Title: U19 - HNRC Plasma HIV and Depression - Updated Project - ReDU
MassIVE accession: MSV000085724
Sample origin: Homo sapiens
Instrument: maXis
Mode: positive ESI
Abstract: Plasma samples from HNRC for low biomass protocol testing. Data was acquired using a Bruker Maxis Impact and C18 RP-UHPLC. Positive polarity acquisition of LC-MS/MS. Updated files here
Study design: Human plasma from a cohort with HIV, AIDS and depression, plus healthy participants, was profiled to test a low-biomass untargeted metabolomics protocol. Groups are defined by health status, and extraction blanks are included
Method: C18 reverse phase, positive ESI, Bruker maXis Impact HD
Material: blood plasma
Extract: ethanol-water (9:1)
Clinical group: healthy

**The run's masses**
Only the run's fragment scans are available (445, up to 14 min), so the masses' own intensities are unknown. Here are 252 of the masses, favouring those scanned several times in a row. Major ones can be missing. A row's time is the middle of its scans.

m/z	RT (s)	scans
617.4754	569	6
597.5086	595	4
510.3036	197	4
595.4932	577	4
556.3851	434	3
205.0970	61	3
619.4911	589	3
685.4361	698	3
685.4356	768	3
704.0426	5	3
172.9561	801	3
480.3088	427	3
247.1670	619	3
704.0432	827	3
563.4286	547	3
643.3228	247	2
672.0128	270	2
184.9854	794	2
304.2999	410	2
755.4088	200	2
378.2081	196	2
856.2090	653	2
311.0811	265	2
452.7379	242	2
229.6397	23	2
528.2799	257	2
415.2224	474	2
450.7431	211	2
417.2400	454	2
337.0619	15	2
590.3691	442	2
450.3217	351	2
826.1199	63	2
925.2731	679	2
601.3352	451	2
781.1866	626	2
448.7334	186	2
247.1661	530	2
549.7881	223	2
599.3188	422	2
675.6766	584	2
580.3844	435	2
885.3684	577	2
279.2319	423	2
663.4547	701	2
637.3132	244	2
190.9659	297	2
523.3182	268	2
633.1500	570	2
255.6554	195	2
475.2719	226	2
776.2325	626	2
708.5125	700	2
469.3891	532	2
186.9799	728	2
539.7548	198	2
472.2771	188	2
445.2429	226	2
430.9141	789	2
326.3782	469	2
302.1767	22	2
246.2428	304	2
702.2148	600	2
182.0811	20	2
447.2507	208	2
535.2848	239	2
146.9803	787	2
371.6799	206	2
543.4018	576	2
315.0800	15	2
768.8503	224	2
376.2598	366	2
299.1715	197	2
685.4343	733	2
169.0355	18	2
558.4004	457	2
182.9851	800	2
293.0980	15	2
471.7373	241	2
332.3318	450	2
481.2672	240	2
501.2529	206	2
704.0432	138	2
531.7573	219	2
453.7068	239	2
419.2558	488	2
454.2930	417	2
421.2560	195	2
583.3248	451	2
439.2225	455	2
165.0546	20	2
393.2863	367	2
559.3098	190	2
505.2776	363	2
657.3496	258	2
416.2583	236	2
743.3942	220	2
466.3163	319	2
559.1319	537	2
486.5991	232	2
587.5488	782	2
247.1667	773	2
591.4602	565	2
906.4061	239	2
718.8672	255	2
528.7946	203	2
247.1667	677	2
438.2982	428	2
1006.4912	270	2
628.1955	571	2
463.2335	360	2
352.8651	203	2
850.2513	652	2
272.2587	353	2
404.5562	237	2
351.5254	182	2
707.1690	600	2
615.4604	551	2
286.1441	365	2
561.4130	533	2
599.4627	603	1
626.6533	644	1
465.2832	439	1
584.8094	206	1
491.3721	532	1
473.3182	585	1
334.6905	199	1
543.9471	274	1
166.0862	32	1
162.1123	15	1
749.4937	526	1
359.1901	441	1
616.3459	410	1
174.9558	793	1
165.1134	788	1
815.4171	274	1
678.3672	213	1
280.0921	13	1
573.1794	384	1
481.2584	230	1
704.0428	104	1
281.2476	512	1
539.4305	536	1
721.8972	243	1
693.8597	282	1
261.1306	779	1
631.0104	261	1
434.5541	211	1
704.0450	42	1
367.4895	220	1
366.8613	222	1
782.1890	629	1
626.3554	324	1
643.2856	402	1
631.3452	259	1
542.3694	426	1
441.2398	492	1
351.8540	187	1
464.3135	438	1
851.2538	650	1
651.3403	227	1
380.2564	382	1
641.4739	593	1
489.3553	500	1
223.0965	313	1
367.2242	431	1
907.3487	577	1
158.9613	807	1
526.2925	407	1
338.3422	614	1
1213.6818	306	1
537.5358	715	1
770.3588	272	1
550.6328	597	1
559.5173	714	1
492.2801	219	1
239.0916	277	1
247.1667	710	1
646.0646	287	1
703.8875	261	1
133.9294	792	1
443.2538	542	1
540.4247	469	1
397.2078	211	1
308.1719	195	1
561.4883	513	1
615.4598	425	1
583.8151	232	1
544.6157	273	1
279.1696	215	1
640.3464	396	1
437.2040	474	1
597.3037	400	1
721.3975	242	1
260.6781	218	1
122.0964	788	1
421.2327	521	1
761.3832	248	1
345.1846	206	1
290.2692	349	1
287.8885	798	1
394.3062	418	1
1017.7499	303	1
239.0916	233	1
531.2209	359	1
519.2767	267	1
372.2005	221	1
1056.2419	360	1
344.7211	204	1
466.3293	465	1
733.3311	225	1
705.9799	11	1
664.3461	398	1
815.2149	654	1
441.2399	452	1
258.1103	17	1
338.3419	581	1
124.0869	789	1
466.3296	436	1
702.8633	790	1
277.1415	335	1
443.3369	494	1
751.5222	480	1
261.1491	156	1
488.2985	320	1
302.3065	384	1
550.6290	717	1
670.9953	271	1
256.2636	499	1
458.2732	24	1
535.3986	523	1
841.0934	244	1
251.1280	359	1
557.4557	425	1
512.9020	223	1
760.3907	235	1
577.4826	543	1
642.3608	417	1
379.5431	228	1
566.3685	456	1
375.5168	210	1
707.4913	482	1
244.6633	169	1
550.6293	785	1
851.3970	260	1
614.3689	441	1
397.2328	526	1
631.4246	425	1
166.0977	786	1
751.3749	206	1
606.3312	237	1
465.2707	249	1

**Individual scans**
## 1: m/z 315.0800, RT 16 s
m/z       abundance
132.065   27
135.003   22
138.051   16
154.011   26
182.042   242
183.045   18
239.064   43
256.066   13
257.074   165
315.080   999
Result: Peaks explained: 257.074 C8H14N2NaO6+, 239.064 C8H12N2NaO5+, 182.042 C6H9NNaO4+, 154.011 C4H5NNaO4+. C10H16N2O8, [M+Na]+: EDTA or an isomer (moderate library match). C(=O)(O)CN(CCN(CC(=O)O)CC(=O)O)CC(=O)O

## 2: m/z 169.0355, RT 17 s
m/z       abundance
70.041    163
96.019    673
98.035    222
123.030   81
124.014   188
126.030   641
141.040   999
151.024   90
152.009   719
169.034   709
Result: The precursor loses CO (carbon monoxide) to 141.040. Uric acid, C5H4N4O3, [M+H]+, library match (level 2). SMILES O=c1[nH]c(=O)c2[nH]c(=O)[nH]c2[nH]1

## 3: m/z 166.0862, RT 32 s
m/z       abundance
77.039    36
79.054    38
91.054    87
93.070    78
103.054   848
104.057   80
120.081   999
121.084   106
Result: The precursor loses CH2O2 (formic acid (or H2O + CO)) to 120.081. Marker ions: 120.081 phenylalanine immonium. Putatively Phenylalanine (C9H11NO2, [M+H]+): NC(Cc1ccccc1)C(=O)O

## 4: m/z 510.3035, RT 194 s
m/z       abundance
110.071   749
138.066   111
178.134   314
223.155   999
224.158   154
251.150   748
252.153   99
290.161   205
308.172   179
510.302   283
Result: Assigned product ions: 251.150 C12H19N4O2+, 223.155 C11H19N4O+, 110.071 C5H8N3+. [M+H]+ of C23H39N7O6; a weak lead is CC(C)CC(NC(=O)CNC(=O)C(CC(C)C)NC(=O)C(N)Cc1cnc[nH]1)C(=O)NC(C)C(=O)O or something close to it.
Candidates for C23H39N7O6 [M+H]+, with the chance of each:
  CC(C)CC(NC(=O)CNC(=O)C(CC(C)C)NC(=O)C(N)Cc1cnc[nH]1)C(=O)NC(C)C(=O)O 0.32
  CCC(C)C(NC(=O)C(N)Cc1cnc[nH]1)C(=O)NCC(=O)NC(CC(C)C)C(=O)NC(C)C(=O)O (in silico) 0.03
  something else 0.65

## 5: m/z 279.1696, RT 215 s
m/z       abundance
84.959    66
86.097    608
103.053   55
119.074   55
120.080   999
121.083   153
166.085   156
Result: Fragments: 166.085 C9H12NO2+, 120.080 C8H10N+, 86.097 C5H12N+. [M+H]+ of C15H22N2O3; a weak lead is H-Phe-Leu-OH, CC(C)CC(NC(=O)C(N)Cc1ccccc1)C(=O)O or something close to it.

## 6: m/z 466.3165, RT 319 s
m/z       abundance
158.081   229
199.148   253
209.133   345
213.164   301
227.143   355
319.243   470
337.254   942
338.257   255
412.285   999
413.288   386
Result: Assigned product ions: 412.285 C26H38NO3+, 337.254 C24H33O+, 319.243 C24H31+. Neutral formula C26H43NO6 ([M+H]+); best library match glycocholic acid, SMILES CC(CCC(=O)NCC(=O)O)C1CCC2C3C(O)CC4CC(O)CCC4(C)C3CC(O)C12C.

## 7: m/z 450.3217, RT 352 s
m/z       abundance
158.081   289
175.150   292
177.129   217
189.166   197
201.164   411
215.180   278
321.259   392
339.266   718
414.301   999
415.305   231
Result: Neutral losses: H4O2 (two waters) to 414.301. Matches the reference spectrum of Glycoursodeoxycholic acid. Formula C26H43NO5, ion [M+H]+, structure C(C)(CCC(=O)NCC(=O)O)C1CCC2C3C(O)CC4CC(O)CCC4(C)C3CCC12C. Ambiguous: glycodeoxycholic acid (CC(CCC(=O)NCC(=O)O)C1CCC2C3CCC4CC(O)CCC4(C)C3CC(O)C12C) fits too.

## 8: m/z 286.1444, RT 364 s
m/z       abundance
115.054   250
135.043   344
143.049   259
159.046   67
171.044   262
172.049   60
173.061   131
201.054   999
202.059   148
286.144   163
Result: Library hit: Piperine; C17H19NO3; [M+H]+; O=C(C=CC=Cc1ccc2c(c1)OCO2)N1CCCCC1. Stereochemistry is not determined.

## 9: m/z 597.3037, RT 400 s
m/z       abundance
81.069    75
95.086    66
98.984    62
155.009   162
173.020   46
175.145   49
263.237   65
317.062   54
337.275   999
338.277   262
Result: A weak lead: LPI 18:2, C27H49O12P, [M+H]+.

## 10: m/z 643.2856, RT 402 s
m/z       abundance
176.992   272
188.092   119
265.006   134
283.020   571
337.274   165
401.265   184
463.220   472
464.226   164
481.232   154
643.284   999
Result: Neutral losses: C6H10O5 to 481.232. A weak lead: LPI 20:4, C29H49O12P, [M+Na]+.

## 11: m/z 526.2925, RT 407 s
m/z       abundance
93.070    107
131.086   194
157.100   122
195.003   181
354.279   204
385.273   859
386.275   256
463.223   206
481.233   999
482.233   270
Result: Lipid: LPE 22:6 (C27H44NO7P, [M+H]+).

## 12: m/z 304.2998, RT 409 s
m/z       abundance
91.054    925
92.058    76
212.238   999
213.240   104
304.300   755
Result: [M]+ of C21H38N: Benzododecinium, CCCCCCCCCCCC[N+](C)(C)Cc1ccccc1, or an isomer much like it. Likely class: Benzene and substituted derivatives.

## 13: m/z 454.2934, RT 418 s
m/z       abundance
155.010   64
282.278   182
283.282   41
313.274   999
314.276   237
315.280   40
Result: [M+H]+ of LPE 16:0, C21H44NO7P (rule-based lipid annotation).

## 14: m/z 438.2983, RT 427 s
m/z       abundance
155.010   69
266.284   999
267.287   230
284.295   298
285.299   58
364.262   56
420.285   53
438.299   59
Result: LPE O-16:1, C21H44NO6P, [M+H]+ (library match).

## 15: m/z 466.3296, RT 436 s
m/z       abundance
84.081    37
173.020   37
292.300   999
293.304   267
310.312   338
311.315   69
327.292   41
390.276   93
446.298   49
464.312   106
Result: Probably LPE O-18:1, C23H48NO6P, as [M+H]+.

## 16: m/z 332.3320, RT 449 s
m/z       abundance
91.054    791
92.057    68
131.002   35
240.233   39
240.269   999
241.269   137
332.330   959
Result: Assigned ions: 240.269 C16H34N+, 91.054 C7H7+. [M]+ of C23H42N: Benzyl-dimethyl-tetradecylammonium, CCCCCCCCCCCCCC[N+](C)(C)Cc1ccccc1, or an isomer much like it. Likely class: Benzene and substituted derivatives.

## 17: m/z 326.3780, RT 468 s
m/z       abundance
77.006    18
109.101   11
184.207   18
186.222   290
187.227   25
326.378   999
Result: [M]+ of C22H48N: Didecyl-dimethylammonium, CCCCCCCCCC[N+](C)(C)CCCCCCCCCC, or an isomer much like it.

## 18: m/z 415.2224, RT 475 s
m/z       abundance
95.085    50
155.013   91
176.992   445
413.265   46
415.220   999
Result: [M+Na]+ of C19H37O6P; a weak lead is CPA(16:0/0:0), CCCCCCCCCCCCCCCC(=O)OCC1COP(=O)(O)O1 or something close to it.

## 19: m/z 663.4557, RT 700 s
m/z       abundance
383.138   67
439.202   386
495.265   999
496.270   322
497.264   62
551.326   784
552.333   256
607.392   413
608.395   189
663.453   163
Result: Assigned product ions: 551.326 C34H48O4P+, 495.265 C30H40O4P+. [M+H]+, C42H63O4P, CC(C)(C)c1ccc(OP(=O)(Oc2ccc(C(C)(C)C)cc2C(C)(C)C)Oc2ccc(C(C)(C)C)cc2C(C)(C)C)c(C(C)(C)C)c1, Tris(2,4-di-tert-butylphenyl)phosphate [level 2] Isomers are not excluded.

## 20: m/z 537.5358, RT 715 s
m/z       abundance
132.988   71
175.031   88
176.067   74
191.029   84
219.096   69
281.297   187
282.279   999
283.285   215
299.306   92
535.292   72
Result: [M+H]+ of C34H68N2O2; a weak lead is N-[2-(hexadecanoylamino)ethyl]hexadecanamide, CCCCCCCCCCCCCCCC(=O)NCCNC(=O)CCCCCCCCCCCCCCC or something close to it.

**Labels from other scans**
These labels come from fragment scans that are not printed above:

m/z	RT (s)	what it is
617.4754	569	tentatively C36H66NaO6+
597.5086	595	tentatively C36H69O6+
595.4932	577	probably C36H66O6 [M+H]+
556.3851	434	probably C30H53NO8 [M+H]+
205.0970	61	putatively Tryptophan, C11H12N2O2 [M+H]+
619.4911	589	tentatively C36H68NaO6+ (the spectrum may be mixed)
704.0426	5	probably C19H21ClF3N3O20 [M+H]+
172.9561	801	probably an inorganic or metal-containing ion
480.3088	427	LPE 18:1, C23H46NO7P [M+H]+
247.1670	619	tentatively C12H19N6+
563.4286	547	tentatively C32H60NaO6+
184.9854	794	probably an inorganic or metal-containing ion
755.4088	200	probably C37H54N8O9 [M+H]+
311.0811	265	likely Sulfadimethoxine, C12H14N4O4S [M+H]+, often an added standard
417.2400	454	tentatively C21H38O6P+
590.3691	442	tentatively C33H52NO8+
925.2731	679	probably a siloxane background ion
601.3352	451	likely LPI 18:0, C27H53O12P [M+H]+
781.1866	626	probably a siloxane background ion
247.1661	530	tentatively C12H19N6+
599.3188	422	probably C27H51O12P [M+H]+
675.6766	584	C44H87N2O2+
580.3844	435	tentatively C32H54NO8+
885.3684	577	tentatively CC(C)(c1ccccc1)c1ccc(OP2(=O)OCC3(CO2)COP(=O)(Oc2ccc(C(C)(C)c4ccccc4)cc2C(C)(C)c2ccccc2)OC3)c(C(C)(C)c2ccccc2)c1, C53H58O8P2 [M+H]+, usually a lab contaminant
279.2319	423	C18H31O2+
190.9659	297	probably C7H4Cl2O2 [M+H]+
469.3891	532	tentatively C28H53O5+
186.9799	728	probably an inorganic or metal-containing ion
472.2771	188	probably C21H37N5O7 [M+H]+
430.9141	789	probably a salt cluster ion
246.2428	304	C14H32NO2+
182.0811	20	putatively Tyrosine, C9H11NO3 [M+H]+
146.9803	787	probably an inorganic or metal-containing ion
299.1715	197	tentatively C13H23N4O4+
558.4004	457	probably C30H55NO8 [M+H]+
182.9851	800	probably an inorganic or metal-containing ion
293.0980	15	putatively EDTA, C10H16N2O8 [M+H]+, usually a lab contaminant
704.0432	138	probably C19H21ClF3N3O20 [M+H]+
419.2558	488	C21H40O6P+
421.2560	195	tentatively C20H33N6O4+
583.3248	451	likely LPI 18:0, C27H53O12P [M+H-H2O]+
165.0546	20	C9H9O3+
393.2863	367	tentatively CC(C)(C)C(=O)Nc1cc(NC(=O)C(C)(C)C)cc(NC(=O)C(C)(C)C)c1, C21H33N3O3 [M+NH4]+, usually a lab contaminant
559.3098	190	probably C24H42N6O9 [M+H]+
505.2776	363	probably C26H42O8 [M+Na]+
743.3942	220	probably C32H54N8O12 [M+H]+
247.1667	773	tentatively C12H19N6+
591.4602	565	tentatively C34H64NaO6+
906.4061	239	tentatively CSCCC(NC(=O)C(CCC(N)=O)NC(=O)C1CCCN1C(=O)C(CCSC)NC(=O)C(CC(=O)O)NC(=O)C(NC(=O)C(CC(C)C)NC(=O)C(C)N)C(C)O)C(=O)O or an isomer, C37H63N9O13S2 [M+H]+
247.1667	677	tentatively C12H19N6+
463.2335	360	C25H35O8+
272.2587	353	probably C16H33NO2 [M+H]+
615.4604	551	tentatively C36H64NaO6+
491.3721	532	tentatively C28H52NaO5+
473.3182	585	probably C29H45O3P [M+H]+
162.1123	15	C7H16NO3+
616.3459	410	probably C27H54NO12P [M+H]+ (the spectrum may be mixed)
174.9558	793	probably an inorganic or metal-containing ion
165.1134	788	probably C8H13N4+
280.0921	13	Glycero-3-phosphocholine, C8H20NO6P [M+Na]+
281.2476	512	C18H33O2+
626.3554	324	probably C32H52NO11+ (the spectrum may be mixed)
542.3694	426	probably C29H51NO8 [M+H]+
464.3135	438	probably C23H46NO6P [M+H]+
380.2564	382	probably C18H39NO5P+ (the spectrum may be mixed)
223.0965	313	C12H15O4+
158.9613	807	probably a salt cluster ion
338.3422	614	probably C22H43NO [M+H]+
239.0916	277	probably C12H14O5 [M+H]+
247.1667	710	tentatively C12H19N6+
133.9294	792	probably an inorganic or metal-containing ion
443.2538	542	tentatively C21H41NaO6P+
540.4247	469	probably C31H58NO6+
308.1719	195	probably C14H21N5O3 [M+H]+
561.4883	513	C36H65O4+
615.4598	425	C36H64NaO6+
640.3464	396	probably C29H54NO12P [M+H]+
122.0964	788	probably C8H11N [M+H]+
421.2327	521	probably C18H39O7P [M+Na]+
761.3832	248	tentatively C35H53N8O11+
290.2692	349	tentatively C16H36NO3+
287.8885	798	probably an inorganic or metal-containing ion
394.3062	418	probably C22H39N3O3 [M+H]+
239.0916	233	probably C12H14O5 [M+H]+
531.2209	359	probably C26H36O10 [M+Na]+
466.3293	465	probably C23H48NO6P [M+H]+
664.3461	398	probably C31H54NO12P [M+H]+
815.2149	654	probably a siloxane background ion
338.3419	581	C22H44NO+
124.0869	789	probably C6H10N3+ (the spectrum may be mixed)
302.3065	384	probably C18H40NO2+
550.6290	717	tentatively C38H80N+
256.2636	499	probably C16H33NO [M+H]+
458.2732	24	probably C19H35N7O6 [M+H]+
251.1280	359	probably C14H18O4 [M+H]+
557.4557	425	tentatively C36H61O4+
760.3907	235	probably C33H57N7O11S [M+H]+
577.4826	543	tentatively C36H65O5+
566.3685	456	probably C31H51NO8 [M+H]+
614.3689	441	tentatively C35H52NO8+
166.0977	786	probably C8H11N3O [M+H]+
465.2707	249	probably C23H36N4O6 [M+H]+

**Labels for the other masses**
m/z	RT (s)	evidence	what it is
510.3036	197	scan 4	tentatively CC(C)CC(NC(=O)CNC(=O)C(CC(C)C)NC(=O)C(N)Cc1cnc[nH]1)C(=O)NC(C)C(=O)O or an isomer, C23H39N7O6 [M+H]+
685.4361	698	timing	probably [M+Na]+ of the molecule that gives 663.4547 (putatively Tris(2,4-di-tert-butylphenyl)phosphate), usually a lab contaminant
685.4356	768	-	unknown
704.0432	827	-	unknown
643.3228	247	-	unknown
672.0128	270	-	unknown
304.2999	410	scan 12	Benzododecinium or an isomer, C21H38N [M]+, usually a lab contaminant
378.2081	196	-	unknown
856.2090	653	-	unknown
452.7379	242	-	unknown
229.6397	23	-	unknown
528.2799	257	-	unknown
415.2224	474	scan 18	tentatively CPA(16:0/0:0) or an isomer, C19H37O6P [M+Na]+
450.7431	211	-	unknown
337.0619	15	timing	probably [M+2Na-H]+ of the molecule that gives 293.0980 (putatively EDTA), usually a lab contaminant
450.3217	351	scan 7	putatively Glycoursodeoxycholic acid or an isomer, C26H43NO5 [M+H]+
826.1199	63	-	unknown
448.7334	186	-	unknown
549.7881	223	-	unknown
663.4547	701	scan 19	putatively Tris(2,4-di-tert-butylphenyl)phosphate, C42H63O4P [M+H]+, usually a lab contaminant
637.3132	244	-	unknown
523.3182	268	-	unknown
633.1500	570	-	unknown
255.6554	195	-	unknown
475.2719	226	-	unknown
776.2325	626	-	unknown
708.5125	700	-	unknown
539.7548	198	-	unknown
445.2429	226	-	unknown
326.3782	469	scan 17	Didecyl-dimethylammonium or an isomer, C22H48N [M]+, usually a lab contaminant
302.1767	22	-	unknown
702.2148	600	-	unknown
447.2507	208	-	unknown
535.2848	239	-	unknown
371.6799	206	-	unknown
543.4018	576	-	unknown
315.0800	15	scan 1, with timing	probably [M+Na]+ of the molecule that gives 293.0980 (putatively EDTA), usually a lab contaminant
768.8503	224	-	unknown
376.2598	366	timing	probably [M+H]+ of the molecule that gives 393.2863 (C21H33N3O3), usually a lab contaminant
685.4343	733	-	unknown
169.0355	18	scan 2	putatively Uric acid, C5H4N4O3 [M+H]+
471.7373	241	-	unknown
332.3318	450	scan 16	Benzyl-dimethyl-tetradecylammonium or an isomer, C23H42N [M]+, usually a lab contaminant
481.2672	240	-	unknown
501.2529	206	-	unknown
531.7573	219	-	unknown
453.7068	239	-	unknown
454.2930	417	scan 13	LPE 16:0, C21H44NO7P [M+H]+
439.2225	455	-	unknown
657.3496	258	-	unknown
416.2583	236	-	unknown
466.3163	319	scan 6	putatively glycocholic acid, C26H43NO6 [M+H]+
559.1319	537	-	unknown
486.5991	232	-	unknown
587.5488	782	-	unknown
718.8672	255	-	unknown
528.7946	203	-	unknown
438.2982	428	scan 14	putatively LPE O-16:1, C21H44NO6P [M+H]+
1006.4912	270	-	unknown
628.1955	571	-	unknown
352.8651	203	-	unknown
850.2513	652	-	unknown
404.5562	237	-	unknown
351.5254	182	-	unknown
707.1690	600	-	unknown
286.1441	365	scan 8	putatively Piperine, C17H19NO3 [M+H]+
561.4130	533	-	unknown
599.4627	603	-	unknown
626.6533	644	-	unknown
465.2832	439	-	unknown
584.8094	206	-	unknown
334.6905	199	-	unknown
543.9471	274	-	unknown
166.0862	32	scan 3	putatively Phenylalanine, C9H11NO2 [M+H]+
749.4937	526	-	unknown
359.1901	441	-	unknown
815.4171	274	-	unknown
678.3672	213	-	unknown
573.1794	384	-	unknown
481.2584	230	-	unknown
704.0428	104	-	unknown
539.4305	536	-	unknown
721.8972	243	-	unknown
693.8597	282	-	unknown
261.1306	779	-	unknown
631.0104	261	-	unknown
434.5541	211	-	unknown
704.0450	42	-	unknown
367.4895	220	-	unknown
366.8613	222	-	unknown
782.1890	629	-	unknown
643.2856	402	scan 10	tentatively LPI 20:4, C29H49O12P [M+Na]+
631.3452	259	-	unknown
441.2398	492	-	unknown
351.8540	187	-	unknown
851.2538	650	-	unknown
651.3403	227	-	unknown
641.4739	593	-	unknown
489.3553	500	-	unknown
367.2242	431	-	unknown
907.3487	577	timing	probably [M+Na]+ of the molecule that gives 885.3684 (C53H58O8P2), usually a lab contaminant
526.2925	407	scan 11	LPE 22:6, C27H44NO7P [M+H]+
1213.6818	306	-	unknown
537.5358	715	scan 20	tentatively N-[2-(hexadecanoylamino)ethyl]hexadecanamide or an isomer, C34H68N2O2 [M+H]+, usually a lab contaminant
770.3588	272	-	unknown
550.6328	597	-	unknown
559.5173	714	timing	probably [M+Na]+ of the molecule that gives 537.5358 (tentatively N-[2-(hexadecanoylamino)ethyl]hexadecanamide or an isomer), usually a lab contaminant
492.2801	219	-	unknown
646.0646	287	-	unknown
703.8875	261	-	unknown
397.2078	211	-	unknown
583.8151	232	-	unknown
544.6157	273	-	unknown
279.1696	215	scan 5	tentatively H-Phe-Leu-OH or an isomer, C15H22N2O3 [M+H]+
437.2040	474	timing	probably [M+2Na-H]+ of the molecule that gives 415.2224 (tentatively CPA(16:0/0:0) or an isomer)
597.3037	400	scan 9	tentatively LPI 18:2, C27H49O12P [M+H]+
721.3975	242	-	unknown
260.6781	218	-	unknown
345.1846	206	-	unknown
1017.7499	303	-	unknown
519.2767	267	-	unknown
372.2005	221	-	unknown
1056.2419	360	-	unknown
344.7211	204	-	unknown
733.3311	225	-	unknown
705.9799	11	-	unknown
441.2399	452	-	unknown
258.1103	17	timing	probably [M+H]+ of the molecule that gives 280.0921 (Glycero-3-phosphocholine)
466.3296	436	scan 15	likely LPE O-18:1, C23H48NO6P [M+H]+
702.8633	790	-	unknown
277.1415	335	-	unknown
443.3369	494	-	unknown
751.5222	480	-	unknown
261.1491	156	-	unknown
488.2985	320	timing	probably [M+Na]+ of the molecule that gives 466.3163 (putatively glycocholic acid)
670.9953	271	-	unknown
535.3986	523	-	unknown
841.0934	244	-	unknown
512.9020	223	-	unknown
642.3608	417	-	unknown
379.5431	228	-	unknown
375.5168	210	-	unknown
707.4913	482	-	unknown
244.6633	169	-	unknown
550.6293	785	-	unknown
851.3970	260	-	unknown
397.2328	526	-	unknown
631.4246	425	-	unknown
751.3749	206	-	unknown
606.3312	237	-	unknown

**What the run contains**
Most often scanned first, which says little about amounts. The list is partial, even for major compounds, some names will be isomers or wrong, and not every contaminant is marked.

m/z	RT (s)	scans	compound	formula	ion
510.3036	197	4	tentatively CC(C)CC(NC(=O)CNC(=O)C(CC(C)C)NC(=O)C(N)Cc1cnc[nH]1)C(=O)NC(C)C(=O)O or an isomer	C23H39N7O6	[M+H]+
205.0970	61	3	putatively Tryptophan	C11H12N2O2	[M+H]+
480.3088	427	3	LPE 18:1	C23H46NO7P	[M+H]+
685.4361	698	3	putatively Tris(2,4-di-tert-butylphenyl)phosphate, usually a lab contaminant	C42H63O4P	probably [M+Na]+
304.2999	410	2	Benzododecinium or an isomer, usually a lab contaminant	C21H38N	[M]+
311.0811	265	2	likely Sulfadimethoxine, often an added standard	C12H14N4O4S	[M+H]+
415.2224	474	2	tentatively CPA(16:0/0:0) or an isomer	C19H37O6P	[M+Na]+
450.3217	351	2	putatively Glycoursodeoxycholic acid or an isomer	C26H43NO5	[M+H]+
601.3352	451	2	likely LPI 18:0	C27H53O12P	[M+H]+
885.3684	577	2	tentatively CC(C)(c1ccccc1)c1ccc(OP2(=O)OCC3(CO2)COP(=O)(Oc2ccc(C(C)(C)c4ccccc4)cc2C(C)(C)c2ccccc2)OC3)c(C(C)(C)c2ccccc2)c1, usually a lab contaminant	C53H58O8P2	[M+H]+
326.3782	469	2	Didecyl-dimethylammonium or an isomer, usually a lab contaminant	C22H48N	[M]+
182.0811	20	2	putatively Tyrosine	C9H11NO3	[M+H]+
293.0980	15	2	putatively EDTA, usually a lab contaminant	C10H16N2O8	[M+H]+
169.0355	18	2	putatively Uric acid	C5H4N4O3	[M+H]+
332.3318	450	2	Benzyl-dimethyl-tetradecylammonium or an isomer, usually a lab contaminant	C23H42N	[M]+
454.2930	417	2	LPE 16:0	C21H44NO7P	[M+H]+
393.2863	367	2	tentatively CC(C)(C)C(=O)Nc1cc(NC(=O)C(C)(C)C)cc(NC(=O)C(C)(C)C)c1, usually a lab contaminant	C21H33N3O3	[M+NH4]+
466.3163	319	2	putatively glycocholic acid	C26H43NO6	[M+H]+
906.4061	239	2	tentatively CSCCC(NC(=O)C(CCC(N)=O)NC(=O)C1CCCN1C(=O)C(CCSC)NC(=O)C(CC(=O)O)NC(=O)C(NC(=O)C(CC(C)C)NC(=O)C(C)N)C(C)O)C(=O)O or an isomer	C37H63N9O13S2	[M+H]+
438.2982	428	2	putatively LPE O-16:1	C21H44NO6P	[M+H]+
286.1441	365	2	putatively Piperine	C17H19NO3	[M+H]+
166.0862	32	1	putatively Phenylalanine	C9H11NO2	[M+H]+
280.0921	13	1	Glycero-3-phosphocholine	C8H20NO6P	[M+Na]+
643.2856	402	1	tentatively LPI 20:4	C29H49O12P	[M+Na]+
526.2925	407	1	LPE 22:6	C27H44NO7P	[M+H]+
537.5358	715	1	tentatively N-[2-(hexadecanoylamino)ethyl]hexadecanamide or an isomer, usually a lab contaminant	C34H68N2O2	[M+H]+
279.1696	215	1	tentatively H-Phe-Leu-OH or an isomer	C15H22N2O3	[M+H]+
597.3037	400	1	tentatively LPI 18:2	C27H49O12P	[M+H]+
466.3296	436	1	likely LPE O-18:1	C23H48NO6P	[M+H]+